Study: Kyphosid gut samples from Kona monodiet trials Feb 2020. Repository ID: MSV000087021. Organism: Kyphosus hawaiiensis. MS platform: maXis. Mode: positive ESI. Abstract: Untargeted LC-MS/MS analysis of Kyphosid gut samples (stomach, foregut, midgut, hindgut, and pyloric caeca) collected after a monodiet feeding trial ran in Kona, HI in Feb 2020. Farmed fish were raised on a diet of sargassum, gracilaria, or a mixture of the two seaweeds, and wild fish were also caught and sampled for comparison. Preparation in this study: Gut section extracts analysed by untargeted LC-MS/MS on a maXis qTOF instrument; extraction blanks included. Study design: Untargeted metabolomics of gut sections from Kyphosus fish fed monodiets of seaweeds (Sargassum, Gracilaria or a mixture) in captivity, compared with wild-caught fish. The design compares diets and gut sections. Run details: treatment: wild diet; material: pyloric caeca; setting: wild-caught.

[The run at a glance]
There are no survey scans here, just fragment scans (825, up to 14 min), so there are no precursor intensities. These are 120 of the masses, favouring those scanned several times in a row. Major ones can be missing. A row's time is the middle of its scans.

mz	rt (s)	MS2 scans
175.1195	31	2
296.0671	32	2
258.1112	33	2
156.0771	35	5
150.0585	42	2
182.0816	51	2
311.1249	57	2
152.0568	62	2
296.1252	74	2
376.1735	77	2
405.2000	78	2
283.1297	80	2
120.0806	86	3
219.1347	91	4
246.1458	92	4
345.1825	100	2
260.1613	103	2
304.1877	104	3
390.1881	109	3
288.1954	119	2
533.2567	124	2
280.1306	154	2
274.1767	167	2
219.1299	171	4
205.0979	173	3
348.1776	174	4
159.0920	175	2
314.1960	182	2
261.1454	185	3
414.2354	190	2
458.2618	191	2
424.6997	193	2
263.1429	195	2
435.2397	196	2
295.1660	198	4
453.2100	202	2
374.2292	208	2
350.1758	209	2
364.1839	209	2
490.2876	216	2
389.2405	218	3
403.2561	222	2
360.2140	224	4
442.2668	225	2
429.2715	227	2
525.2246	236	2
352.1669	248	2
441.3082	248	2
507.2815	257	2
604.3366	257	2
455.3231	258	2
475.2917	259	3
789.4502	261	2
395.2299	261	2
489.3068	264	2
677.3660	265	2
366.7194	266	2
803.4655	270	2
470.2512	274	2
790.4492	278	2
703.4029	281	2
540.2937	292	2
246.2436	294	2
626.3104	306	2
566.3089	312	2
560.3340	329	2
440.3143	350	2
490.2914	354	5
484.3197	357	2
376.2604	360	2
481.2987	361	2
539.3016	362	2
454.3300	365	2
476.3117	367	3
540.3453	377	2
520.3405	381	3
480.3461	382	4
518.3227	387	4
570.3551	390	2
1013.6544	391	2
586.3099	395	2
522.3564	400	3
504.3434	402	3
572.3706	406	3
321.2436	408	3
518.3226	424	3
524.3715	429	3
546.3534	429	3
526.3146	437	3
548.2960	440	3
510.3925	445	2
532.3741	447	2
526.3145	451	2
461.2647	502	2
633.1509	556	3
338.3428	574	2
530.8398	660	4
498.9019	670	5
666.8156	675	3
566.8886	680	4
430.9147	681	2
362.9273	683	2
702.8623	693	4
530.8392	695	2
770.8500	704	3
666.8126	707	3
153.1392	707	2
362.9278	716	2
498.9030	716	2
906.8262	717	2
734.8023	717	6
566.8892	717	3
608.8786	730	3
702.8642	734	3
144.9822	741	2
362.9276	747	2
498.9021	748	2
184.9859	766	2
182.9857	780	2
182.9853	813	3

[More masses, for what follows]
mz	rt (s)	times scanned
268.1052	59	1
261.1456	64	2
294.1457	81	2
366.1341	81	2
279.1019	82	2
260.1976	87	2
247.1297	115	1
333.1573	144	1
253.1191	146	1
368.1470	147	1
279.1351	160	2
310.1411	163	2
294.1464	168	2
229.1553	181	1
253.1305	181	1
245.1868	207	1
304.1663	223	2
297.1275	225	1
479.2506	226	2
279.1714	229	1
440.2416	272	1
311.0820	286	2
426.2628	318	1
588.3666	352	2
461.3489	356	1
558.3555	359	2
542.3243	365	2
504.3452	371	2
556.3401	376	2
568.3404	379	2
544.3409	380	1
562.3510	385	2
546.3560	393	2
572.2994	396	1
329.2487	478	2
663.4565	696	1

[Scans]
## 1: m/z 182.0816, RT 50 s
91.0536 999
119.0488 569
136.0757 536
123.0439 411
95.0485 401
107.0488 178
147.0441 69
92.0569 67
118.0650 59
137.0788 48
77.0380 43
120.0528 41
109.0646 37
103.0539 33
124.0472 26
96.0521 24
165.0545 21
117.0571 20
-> Putatively Tyrosine (C9H11NO3, [M+H]+): NC(Cc1ccc(O)cc1)C(=O)O.
Peak assignments: 77.0380: C6H5+ phenyl | 91.0536: C7H7+ benzyl/tropylium | 95.0485: C6H7O+ (*c1ccc(O)cc1) | 103.0539: C8H7+ | 107.0488: C7H7O+ hydroxybenzyl | 109.0646: C7H9O+ (*Cc1ccc(O)cc1) | 118.0650: C8H8N+ | 119.0488: C8H7O+ | 123.0439: C7H7O2+ | 136.0757: C8H10NO+ tyrosine immonium | 147.0441: C9H7O2+ | 165.0545: C9H9O3+

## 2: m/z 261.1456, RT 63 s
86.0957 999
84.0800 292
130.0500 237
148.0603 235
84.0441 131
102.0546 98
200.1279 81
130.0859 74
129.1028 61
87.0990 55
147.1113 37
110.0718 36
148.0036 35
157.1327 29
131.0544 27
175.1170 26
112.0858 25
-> C11H20N2O5, [M+H]+: Leu-Glu or an isomer (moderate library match). CC(C)CC(N)C(=O)NC(CCC(=O)O)C(=O)O.
Peak assignments: 84.0441: C4H6NO+ | 84.0800: C5H10N+ | 86.0957: C5H12N+ | 102.0546: C4H8NO2+ | 129.1028: C6H13N2O+ | 130.0500: C5H8NO3+ | 130.0859: C6H12NO2+ | 148.0603: C5H10NO4+

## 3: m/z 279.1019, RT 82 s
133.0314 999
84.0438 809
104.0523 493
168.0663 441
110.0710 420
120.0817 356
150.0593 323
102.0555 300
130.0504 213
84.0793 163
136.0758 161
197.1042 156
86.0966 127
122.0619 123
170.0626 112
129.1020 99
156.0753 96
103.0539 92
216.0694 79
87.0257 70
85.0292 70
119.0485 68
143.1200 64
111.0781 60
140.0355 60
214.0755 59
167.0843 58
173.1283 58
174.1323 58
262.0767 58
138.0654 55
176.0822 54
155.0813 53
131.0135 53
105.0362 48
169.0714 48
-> [M+H]+ of C10H18N2O5S, probably gamma-Glutamylmethionine, CSCCC(NC(=O)CCC(N)C(=O)O)C(=O)O.
Peak assignments: 84.0438: C4H6NO+ | 86.0966: C5H12N+ | 87.0257: C4H7S+ | 102.0555: C4H8NO2+ (*CCC(N)C(=O)O) | 103.0539: C8H7+ | 104.0523: C4H10NS+ | 105.0362: C4H9OS+ | 119.0485: C8H7O+ | 129.1020: C6H13N2O+ | 130.0504: C5H8NO3+ (*C(=O)CCC(N)C(=O)O) | 133.0314: C5H9O2S+ (*C(CCSC)C(=O)O) | 136.0758: C8H10NO+ | 155.0813: C7H11N2O2+ | 167.0843: C5H15N2O2S+ | 170.0626: C8H12NOS+ | 173.1283: C8H17N2O2+ | 197.1042: C10H15NO3+• | 216.0694: C9H14NO3S+
Candidates for C10H18N2O5S [M+H]+, with the chance of each: gamma-Glutamylmethionine, CSCCC(NC(=O)CCC(N)C(=O)O)C(=O)O (0.76) | not listed (0.24)

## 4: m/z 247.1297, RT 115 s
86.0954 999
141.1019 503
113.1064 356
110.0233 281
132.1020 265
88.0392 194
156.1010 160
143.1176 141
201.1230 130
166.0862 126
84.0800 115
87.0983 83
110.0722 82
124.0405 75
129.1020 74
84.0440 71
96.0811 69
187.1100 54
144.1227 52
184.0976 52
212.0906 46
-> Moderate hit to aspartylleucine, CC(C)CC(NC(=O)C(N)CC(=O)O)C(=O)O; C10H18N2O5 as [M+H]+. The formula is firmer than the structure.
Peak assignments: 84.0440: C4H6NO+ | 84.0800: C5H10N+ | 86.0954: C5H12N+ | 88.0392: C3H6NO2+ | 110.0233: C5H4NO2+ | 113.1064: C6H13N2+ | 129.1020: C6H13N2O+ | 132.1020: C6H14NO2+ | 141.1019: C7H13N2O+ | 143.1176: C7H15N2O+ | 156.1010: C8H14NO2+ | 166.0862: C9H12NO2+ | 201.1230: C9H17N2O3+ | 212.0906: C10H14NO4+

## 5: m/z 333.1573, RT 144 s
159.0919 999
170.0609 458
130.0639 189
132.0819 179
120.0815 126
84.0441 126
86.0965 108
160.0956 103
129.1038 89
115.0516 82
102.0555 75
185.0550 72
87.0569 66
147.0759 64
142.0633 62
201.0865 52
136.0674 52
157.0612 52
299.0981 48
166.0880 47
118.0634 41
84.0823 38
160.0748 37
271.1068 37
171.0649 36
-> [M+H]+ of C16H20N4O4; a weak lead is tryptophylglutamine, NC(=O)CCC(NC(=O)C(N)Cc1c[nH]c2ccccc12)C(=O)O or something close to it.
Peak assignments: 84.0441: C4H6NO+ | 86.0965: C5H12N+ | 102.0555: C4H8NO2+ | 120.0815: C8H10N+ | 130.0639: C9H8N+ | 147.0759: C5H11N2O3+ | 157.0612: C6H9N2O3+ | 159.0919: C10H11N2+ | 185.0550: C7H9N2O4+ | 201.0865: C8H13N2O4+

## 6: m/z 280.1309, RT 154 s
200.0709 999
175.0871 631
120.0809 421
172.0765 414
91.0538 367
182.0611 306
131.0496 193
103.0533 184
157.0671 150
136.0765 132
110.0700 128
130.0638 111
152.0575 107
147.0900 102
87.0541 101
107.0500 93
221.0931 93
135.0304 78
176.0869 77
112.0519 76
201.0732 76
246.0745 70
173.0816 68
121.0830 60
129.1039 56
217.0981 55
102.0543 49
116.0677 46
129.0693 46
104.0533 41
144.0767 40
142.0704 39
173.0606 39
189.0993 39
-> Likely asparaginyl-phenylalanine, NC(=O)CC(N)C(=O)NC(Cc1ccccc1)C(=O)O or a close isomer (C13H17N3O4, [M+H]+).
Peak assignments: 91.0538: C7H7+ | 102.0543: C4H8NO2+ | 103.0533: C8H7+ | 120.0809: C8H10N+ | 129.0693: C10H9+ | 131.0496: C9H7O+ | 152.0575: C7H8N2O2+• | 175.0871: C10H11N2O+ | 200.0709: C12H10NO2+

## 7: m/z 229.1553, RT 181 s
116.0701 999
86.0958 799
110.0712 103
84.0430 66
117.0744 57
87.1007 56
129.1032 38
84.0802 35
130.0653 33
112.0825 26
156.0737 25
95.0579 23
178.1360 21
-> [M+H]+ of C11H20N2O3; a weak lead is H-Ile-Pro-OH, CCC(C)C(N)C(=O)N1CCCC1C(=O)O or something close to it.
Peak assignments: 86.0958: C5H12N+ | 116.0701: C5H10NO2+
Candidates for C11H20N2O3 [M+H]+, with the chance of each: H-Ile-Pro-OH, CCC(C)C(N)C(=O)N1CCCC1C(=O)O (0.18) | Leucylproline, CC(C)CC(N)C(=O)N1CCCC1C(=O)O (0.14) | not listed (0.68)

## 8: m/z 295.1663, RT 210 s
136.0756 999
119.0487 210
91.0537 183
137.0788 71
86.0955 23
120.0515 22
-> [M+H]+ of C15H22N2O4: H-Tyr-Leu-OH, CC(C)CC(NC(=O)C(N)Cc1ccc(O)cc1)C(=O)O, or an isomer much like it. Likely class: Carboxylic acids and derivatives.
Peak assignments: 91.0537: C7H7+ | 119.0487: C8H7O+ | 136.0756: C8H10NO+
Candidates for C15H22N2O4 [M+H]+, with the chance of each: H-Tyr-Leu-OH, CC(C)CC(NC(=O)C(N)Cc1ccc(O)cc1)C(=O)O (0.41) | H-Tyr-Ile-OH, CCC(C)C(NC(=O)C(N)Cc1ccc(O)cc1)C(=O)O (0.09) | not listed (0.50)

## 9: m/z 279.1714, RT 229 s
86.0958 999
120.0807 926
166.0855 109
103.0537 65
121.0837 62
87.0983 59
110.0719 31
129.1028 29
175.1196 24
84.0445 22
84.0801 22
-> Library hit: H-Leu-Phe-OH; C15H22N2O3; [M+H]+; CC(C)CC(N)C(=O)NC(Cc1ccccc1)C(=O)O. A positional isomer or stereoisomer could give the same spectrum.
Peak assignments: 84.0801: C5H10N+ | 86.0958: C5H12N+ | 103.0537: C8H7+ | 120.0807: C8H10N+ | 166.0855: C9H12NO2+

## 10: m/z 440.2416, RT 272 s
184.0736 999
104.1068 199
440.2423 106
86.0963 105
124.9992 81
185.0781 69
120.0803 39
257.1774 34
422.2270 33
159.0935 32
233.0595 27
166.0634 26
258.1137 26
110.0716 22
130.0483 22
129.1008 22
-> Lipid PC 11:0 (C19H38NO8P, [M+H]+); chains and positions are not fixed.
Peak assignments: 86.0963: C5H12N+ | 104.1068: C5H14NO+ | 124.9992: C2H6O4P+ | 184.0736: C5H15NO4P+ | 440.2423: precursor

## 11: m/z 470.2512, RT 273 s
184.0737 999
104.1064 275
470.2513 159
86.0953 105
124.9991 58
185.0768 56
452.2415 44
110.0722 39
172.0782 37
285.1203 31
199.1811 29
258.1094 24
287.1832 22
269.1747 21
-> Tentatively the lipid LPC 12:1;O2 (C20H40NO9P, [M+H]+).
Peak assignments: 86.0953: C5H12N+ | 104.1064: C5H14NO+ | 124.9991: C2H6O4P+ | 184.0737: C5H15NO4P+ | 452.2415: C20H39NO8P+ | 470.2513: precursor

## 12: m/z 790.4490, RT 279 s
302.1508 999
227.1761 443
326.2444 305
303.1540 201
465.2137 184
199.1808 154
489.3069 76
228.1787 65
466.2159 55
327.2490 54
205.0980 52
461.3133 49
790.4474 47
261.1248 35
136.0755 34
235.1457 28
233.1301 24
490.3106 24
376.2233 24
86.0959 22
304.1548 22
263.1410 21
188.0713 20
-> [M+H]+ of C42H59N7O8; a weak lead is CCC(C)C(NC(=O)C(N)CC(C)C)C(=O)NC(C(=O)NC(Cc1ccc(O)cc1)C(=O)N1CCCC1C(=O)NC(Cc1c[nH]c2ccccc12)C(=O)O)C(C)C or something close to it.
Peak assignments: 199.1808: C11H23N2O+ | 227.1761: C12H23N2O2+ | 489.3069: C26H41N4O5+ | 790.4474: precursor
Candidates for C42H59N7O8 [M+H]+, with the chance of each: CCC(C)C(NC(=O)C(N)CC(C)C)C(=O)NC(C(=O)NC(Cc1ccc(O)cc1)C(=O)N1CCCC1C(=O)NC(Cc1c[nH]c2ccccc12)C(=O)O)C(C)C (0.31) | not listed (0.69)

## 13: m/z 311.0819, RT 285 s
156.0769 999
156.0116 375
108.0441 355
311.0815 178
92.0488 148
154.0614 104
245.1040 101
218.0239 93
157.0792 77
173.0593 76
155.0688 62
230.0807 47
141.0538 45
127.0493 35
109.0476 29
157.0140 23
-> [M+H]+ of C12H14N4O4S, probably Sulfadimethoxine, COc1cc(NS(=O)(=O)c2ccc(N)cc2)nc(OC)n1.
Peak assignments: 92.0488: C6H6N+ (*c1ccc(N)cc1) | 108.0441: C6H6NO+ | 141.0538: C7H9O3+ | 154.0614: C6H8N3O2+ (*Nc1cc(OC)nc(OC)n1) | 156.0116: C6H6NO2S+ (*S(=O)(=O)c1ccc(N)cc1) | 156.0769: C6H10N3O2+ (*Nc1cc(OC)nc(OC)n1) | 245.1040: C12H13N4O2+ | 311.0815: precursor
Candidates for C12H14N4O4S [M+H]+, with the chance of each: Sulfadimethoxine, COc1cc(NS(=O)(=O)c2ccc(N)cc2)nc(OC)n1 (0.79) | sulphamoprine, COc1cc(OC)nc(NS(=O)(=O)c2ccc(N)cc2)n1 (0.09) | Sulfadoxine, COc1ncnc(NS(=O)(=O)c2ccc(N)cc2)c1OC (0.05) | not listed (0.07)

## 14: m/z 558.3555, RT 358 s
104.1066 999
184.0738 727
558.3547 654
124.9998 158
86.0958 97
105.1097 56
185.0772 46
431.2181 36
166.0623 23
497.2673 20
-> LPC 21:4, C29H52NO7P, [M+H]+; lysophosphatidylcholine by its class-specific fragments.
Peak assignments: 86.0958: C5H12N+ | 104.1066: C5H14NO+ | 124.9998: C2H6O4P+ | 184.0738: C5H15NO4P+ | 558.3547: precursor

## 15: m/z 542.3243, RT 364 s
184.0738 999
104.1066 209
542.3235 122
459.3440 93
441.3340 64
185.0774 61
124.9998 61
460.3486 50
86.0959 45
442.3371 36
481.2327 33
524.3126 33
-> Fragments are those of a lysophosphatidylcholine. Mass fits LPC 20:5, C28H48NO7P, as [M+H]+.
Peak assignments: 86.0959: C5H12N+ | 104.1066: C5H14NO+ | 124.9998: C2H6O4P+ | 184.0738: C5H15NO4P+ | 542.3235: precursor

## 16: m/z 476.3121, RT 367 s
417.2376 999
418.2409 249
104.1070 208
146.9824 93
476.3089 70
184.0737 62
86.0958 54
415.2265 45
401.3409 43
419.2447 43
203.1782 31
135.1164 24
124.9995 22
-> Likely the lipid LPC O-14:0 (C22H48NO6P, [M+Na]+).
Peak assignments: 86.0958: C5H12N+ | 104.1070: C5H14NO+ | 146.9824: C2H5NaO4P+ | 417.2376: C19H39NaO6P+ | 476.3089: precursor

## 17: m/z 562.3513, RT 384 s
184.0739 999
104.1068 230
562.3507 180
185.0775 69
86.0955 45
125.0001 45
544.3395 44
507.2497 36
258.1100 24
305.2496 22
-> Likely the lipid PC 20:2 (C28H52NO8P, [M+H]+).
Peak assignments: 86.0955: C5H12N+ | 104.1068: C5H14NO+ | 125.0001: C2H6O4P+ | 184.0739: C5H15NO4P+ | 544.3395: C28H51NO7P+ | 562.3507: precursor

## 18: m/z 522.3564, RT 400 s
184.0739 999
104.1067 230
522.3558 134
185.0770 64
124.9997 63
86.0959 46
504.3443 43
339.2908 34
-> Level 3: LPC 18:1 | C26H52NO7P | [M+H]+.
Peak assignments: 86.0959: C5H12N+ | 104.1067: C5H14NO+ | 124.9997: C2H6O4P+ | 184.0739: C5H15NO4P+ | 504.3443: C26H51NO6P+ | 522.3558: precursor

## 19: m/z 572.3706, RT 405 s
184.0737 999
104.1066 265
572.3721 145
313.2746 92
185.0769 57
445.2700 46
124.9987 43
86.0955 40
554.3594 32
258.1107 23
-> Level 3: LPC 22:4 | C30H54NO7P | [M+H]+. Double-bond position and branching are not determined.
Peak assignments: 104.1066: C5H14NO+ | 124.9987: C2H6O4P+ | 184.0737: C5H15NO4P+ | 313.2746: C19H37O3+ | 445.2700: C23H42O6P+ | 572.3721: precursor

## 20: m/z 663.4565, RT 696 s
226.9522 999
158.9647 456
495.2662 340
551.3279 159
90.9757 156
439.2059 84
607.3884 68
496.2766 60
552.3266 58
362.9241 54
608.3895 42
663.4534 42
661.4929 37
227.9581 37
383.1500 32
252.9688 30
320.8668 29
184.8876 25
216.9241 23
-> [M+H]+ of C42H63O4P; best candidate, uncertain: Tris(2,4-di-tert-butylphenyl)phosphate, CC(C)(C)c1ccc(OP(=O)(Oc2ccc(C(C)(C)C)cc2C(C)(C)C)Oc2ccc(C(C)(C)C)cc2C(C)(C)C)c(C(C)(C)C)c1. Much of the strong signal is not assigned to this ion.

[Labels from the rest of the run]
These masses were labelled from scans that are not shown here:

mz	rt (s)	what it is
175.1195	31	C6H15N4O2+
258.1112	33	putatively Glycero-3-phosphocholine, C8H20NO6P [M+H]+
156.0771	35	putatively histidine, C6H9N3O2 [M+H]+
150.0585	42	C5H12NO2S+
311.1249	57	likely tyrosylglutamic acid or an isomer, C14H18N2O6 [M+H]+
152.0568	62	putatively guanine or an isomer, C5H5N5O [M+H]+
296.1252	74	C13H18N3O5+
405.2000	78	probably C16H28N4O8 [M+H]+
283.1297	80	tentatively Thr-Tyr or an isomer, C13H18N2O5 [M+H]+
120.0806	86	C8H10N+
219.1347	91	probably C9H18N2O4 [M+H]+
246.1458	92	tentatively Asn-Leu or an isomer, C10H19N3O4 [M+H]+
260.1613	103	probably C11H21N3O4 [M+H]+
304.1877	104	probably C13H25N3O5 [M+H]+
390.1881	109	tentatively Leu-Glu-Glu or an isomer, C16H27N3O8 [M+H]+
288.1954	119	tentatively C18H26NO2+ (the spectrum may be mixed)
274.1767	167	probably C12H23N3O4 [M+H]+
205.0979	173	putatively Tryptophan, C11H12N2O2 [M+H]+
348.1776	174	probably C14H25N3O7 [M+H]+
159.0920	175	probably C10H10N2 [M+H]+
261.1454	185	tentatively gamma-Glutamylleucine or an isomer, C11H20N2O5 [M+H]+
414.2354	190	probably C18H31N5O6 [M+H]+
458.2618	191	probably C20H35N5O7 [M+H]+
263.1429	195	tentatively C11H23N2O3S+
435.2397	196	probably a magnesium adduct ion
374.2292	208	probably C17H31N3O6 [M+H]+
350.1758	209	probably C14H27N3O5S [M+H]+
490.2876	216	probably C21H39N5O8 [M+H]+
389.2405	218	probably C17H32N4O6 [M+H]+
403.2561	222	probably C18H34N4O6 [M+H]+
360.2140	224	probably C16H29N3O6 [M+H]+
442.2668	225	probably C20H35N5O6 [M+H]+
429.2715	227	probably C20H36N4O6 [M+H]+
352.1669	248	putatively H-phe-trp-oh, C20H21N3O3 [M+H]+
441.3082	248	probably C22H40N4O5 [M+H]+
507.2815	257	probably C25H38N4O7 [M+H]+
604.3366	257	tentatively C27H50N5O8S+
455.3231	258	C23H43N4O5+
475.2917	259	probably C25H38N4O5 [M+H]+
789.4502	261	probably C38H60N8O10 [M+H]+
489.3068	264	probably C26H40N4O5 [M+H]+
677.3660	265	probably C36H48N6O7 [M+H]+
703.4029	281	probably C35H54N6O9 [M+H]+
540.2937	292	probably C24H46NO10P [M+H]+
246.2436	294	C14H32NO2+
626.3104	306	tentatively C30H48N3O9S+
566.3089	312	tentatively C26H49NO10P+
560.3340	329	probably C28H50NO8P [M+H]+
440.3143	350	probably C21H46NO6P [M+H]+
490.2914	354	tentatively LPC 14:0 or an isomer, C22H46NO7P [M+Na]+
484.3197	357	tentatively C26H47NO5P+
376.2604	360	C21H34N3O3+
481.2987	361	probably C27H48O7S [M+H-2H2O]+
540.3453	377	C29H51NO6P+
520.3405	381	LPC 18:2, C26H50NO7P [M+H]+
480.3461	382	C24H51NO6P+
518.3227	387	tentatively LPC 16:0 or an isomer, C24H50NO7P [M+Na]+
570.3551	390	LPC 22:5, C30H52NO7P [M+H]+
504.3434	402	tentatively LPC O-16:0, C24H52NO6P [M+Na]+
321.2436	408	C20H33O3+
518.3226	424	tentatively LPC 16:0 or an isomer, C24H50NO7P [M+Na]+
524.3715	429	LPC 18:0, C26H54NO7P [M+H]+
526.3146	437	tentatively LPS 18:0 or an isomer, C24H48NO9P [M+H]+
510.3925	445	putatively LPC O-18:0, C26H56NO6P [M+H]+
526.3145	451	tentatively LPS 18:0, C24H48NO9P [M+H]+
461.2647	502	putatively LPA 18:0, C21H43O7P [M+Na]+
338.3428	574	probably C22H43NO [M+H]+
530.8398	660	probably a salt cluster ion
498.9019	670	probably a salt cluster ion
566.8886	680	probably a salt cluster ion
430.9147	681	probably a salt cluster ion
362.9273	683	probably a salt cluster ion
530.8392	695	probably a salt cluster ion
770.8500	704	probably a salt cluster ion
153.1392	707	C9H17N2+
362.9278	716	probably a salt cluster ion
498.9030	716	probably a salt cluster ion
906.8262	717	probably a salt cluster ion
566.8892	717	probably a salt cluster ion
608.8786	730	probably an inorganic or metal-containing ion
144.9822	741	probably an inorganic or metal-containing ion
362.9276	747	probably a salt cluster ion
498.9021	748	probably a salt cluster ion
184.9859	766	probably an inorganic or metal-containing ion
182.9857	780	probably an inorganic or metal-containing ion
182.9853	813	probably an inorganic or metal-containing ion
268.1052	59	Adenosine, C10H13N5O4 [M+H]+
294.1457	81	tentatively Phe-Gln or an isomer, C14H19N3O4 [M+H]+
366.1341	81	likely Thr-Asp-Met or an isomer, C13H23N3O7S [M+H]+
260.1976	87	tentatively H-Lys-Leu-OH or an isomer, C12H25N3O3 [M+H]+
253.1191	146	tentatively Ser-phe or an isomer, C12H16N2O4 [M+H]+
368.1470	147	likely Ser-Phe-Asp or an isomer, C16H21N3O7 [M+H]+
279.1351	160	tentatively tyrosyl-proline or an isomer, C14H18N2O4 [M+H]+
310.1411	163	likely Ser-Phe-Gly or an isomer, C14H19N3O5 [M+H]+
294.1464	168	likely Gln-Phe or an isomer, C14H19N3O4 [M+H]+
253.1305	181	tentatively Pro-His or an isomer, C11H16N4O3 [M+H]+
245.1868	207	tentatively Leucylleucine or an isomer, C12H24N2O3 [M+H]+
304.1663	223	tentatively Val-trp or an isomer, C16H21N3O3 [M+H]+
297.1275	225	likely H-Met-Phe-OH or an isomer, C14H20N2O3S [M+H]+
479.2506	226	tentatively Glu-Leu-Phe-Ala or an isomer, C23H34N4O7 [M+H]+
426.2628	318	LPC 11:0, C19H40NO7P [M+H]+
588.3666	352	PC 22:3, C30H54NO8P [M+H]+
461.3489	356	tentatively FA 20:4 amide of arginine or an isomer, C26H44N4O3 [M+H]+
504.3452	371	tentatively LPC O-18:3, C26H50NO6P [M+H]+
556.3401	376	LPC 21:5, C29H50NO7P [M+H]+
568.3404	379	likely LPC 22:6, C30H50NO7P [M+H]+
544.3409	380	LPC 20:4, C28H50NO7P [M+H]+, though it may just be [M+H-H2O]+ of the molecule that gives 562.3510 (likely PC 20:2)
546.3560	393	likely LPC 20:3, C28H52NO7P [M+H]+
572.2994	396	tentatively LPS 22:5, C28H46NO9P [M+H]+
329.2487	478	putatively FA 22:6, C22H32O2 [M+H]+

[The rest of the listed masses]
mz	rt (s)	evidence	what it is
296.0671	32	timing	probably [M+K]+ of the molecule that gives 258.1112 (putatively Glycero-3-phosphocholine)
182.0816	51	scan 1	putatively Tyrosine, C9H11NO3 [M+H]+
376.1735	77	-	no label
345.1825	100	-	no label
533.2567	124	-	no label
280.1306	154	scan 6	likely asparaginyl-phenylalanine or an isomer, C13H17N3O4 [M+H]+
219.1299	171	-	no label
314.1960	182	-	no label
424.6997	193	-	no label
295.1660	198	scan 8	H-Tyr-Leu-OH or an isomer, C15H22N2O4 [M+H]+
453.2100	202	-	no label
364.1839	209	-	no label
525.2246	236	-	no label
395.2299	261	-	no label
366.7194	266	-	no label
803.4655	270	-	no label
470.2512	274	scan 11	tentatively LPC 12:1;O2, C20H40NO9P [M+H]+
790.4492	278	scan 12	tentatively CCC(C)C(NC(=O)C(N)CC(C)C)C(=O)NC(C(=O)NC(Cc1ccc(O)cc1)C(=O)N1CCCC1C(=O)NC(Cc1c[nH]c2ccccc12)C(=O)O)C(C)C or an isomer, C42H59N7O8 [M+H]+
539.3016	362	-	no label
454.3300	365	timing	probably [M+H]+ of the molecule that gives 476.3117 (likely LPC O-14:0)
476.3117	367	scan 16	likely LPC O-14:0, C22H48NO6P [M+Na]+
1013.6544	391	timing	probably [2M+Na]+ of the molecule that gives 518.3227 (tentatively LPC 16:0 or an isomer)
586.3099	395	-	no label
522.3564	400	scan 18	LPC 18:1, C26H52NO7P [M+H]+
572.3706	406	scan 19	LPC 22:4, C30H54NO7P [M+H]+
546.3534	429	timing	probably [M+Na]+ of the molecule that gives 524.3715 (LPC 18:0)
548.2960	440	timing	probably [M+Na]+ of the molecule that gives 526.3146 (tentatively LPS 18:0 or an isomer)
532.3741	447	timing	probably [M+Na]+ of the molecule that gives 510.3925 (putatively LPC O-18:0)
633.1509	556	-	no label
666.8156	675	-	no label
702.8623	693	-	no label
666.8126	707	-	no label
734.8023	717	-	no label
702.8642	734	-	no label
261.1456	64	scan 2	tentatively Leu-Glu or an isomer, C11H20N2O5 [M+H]+
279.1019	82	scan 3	likely gamma-Glutamylmethionine, C10H18N2O5S [M+H]+
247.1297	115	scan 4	tentatively aspartylleucine or an isomer, C10H18N2O5 [M+H]+
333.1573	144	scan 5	tentatively tryptophylglutamine or an isomer, C16H20N4O4 [M+H]+
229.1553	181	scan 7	tentatively H-Ile-Pro-OH or an isomer, C11H20N2O3 [M+H]+
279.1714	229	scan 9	putatively H-Leu-Phe-OH or an isomer, C15H22N2O3 [M+H]+
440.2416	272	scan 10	PC 11:0, C19H38NO8P [M+H]+
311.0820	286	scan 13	likely Sulfadimethoxine, C12H14N4O4S [M+H]+, often an added standard
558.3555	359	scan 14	LPC 21:4, C29H52NO7P [M+H]+
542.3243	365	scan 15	LPC 20:5, C28H48NO7P [M+H]+
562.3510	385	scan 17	likely PC 20:2, C28H52NO8P [M+H]+
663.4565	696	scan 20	tentatively Tris(2,4-di-tert-butylphenyl)phosphate, C42H63O4P [M+H]+ (the spectrum may be mixed), usually a lab contaminant

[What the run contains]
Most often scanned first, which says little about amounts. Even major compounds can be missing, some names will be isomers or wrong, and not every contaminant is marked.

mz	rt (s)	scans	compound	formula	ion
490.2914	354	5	tentatively LPC 14:0 or an isomer	C22H46NO7P	[M+Na]+
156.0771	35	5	putatively histidine	C6H9N3O2	[M+H]+
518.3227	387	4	tentatively LPC 16:0 or an isomer	C24H50NO7P	[M+Na]+
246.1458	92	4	tentatively Asn-Leu or an isomer	C10H19N3O4	[M+H]+
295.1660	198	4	H-Tyr-Leu-OH or an isomer	C15H22N2O4	[M+H]+
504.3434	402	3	tentatively LPC O-16:0	C24H52NO6P	[M+Na]+
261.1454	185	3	tentatively gamma-Glutamylleucine or an isomer	C11H20N2O5	[M+H]+
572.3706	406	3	LPC 22:4	C30H54NO7P	[M+H]+
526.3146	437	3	tentatively LPS 18:0 or an isomer	C24H48NO9P	[M+H]+
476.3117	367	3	likely LPC O-14:0	C22H48NO6P	[M+Na]+
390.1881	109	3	tentatively Leu-Glu-Glu or an isomer	C16H27N3O8	[M+H]+
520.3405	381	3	LPC 18:2	C26H50NO7P	[M+H]+
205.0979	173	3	putatively Tryptophan	C11H12N2O2	[M+H]+
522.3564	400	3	LPC 18:1	C26H52NO7P	[M+H]+
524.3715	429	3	LPC 18:0	C26H54NO7P	[M+H]+
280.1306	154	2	likely asparaginyl-phenylalanine or an isomer	C13H17N3O4	[M+H]+
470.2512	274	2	tentatively LPC 12:1;O2	C20H40NO9P	[M+H]+
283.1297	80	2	tentatively Thr-Tyr or an isomer	C13H18N2O5	[M+H]+
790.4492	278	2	tentatively CCC(C)C(NC(=O)C(N)CC(C)C)C(=O)NC(C(=O)NC(Cc1ccc(O)cc1)C(=O)N1CCCC1C(=O)NC(Cc1c[nH]c2ccccc12)C(=O)O)C(C)C or an isomer	C42H59N7O8	[M+H]+
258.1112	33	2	putatively Glycero-3-phosphocholine	C8H20NO6P	[M+H]+
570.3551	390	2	LPC 22:5	C30H52NO7P	[M+H]+
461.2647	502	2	putatively LPA 18:0	C21H43O7P	[M+Na]+
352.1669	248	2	putatively H-phe-trp-oh	C20H21N3O3	[M+H]+
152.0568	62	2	putatively guanine or an isomer	C5H5N5O	[M+H]+
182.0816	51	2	putatively Tyrosine	C9H11NO3	[M+H]+
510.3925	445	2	putatively LPC O-18:0	C26H56NO6P	[M+H]+
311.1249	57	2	likely tyrosylglutamic acid or an isomer	C14H18N2O6	[M+H]+
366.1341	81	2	likely Thr-Asp-Met or an isomer	C13H23N3O7S	[M+H]+
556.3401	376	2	LPC 21:5	C29H50NO7P	[M+H]+
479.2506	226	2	tentatively Glu-Leu-Phe-Ala or an isomer	C23H34N4O7	[M+H]+
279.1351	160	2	tentatively tyrosyl-proline or an isomer	C14H18N2O4	[M+H]+
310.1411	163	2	likely Ser-Phe-Gly or an isomer	C14H19N3O5	[M+H]+
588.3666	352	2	PC 22:3	C30H54NO8P	[M+H]+
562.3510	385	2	likely PC 20:2	C28H52NO8P	[M+H]+
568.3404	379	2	likely LPC 22:6	C30H50NO7P	[M+H]+
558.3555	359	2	LPC 21:4	C29H52NO7P	[M+H]+
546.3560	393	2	likely LPC 20:3	C28H52NO7P	[M+H]+
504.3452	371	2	tentatively LPC O-18:3	C26H50NO6P	[M+H]+
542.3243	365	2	LPC 20:5	C28H48NO7P	[M+H]+
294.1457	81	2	tentatively Phe-Gln or an isomer	C14H19N3O4	[M+H]+
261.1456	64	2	tentatively Leu-Glu or an isomer	C11H20N2O5	[M+H]+
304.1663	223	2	tentatively Val-trp or an isomer	C16H21N3O3	[M+H]+
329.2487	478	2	putatively FA 22:6	C22H32O2	[M+H]+
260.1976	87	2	tentatively H-Lys-Leu-OH or an isomer	C12H25N3O3	[M+H]+
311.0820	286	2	likely Sulfadimethoxine, often an added standard	C12H14N4O4S	[M+H]+
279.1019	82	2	likely gamma-Glutamylmethionine	C10H18N2O5S	[M+H]+
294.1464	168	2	likely Gln-Phe or an isomer	C14H19N3O4	[M+H]+
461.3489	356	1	tentatively FA 20:4 amide of arginine or an isomer	C26H44N4O3	[M+H]+
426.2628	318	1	LPC 11:0	C19H40NO7P	[M+H]+
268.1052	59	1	Adenosine	C10H13N5O4	[M+H]+
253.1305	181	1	tentatively Pro-His or an isomer	C11H16N4O3	[M+H]+
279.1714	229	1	putatively H-Leu-Phe-OH or an isomer	C15H22N2O3	[M+H]+
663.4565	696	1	tentatively Tris(2,4-di-tert-butylphenyl)phosphate (the spectrum may be mixed), usually a lab contaminant	C42H63O4P	[M+H]+
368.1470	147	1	likely Ser-Phe-Asp or an isomer	C16H21N3O7	[M+H]+
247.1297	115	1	tentatively aspartylleucine or an isomer	C10H18N2O5	[M+H]+
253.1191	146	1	tentatively Ser-phe or an isomer	C12H16N2O4	[M+H]+
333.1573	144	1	tentatively tryptophylglutamine or an isomer	C16H20N4O4	[M+H]+
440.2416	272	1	PC 11:0	C19H38NO8P	[M+H]+
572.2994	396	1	tentatively LPS 22:5	C28H46NO9P	[M+H]+
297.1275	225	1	likely H-Met-Phe-OH or an isomer	C14H20N2O3S	[M+H]+
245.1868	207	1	tentatively Leucylleucine or an isomer	C12H24N2O3	[M+H]+
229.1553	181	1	tentatively H-Ile-Pro-OH or an isomer	C11H20N2O3	[M+H]+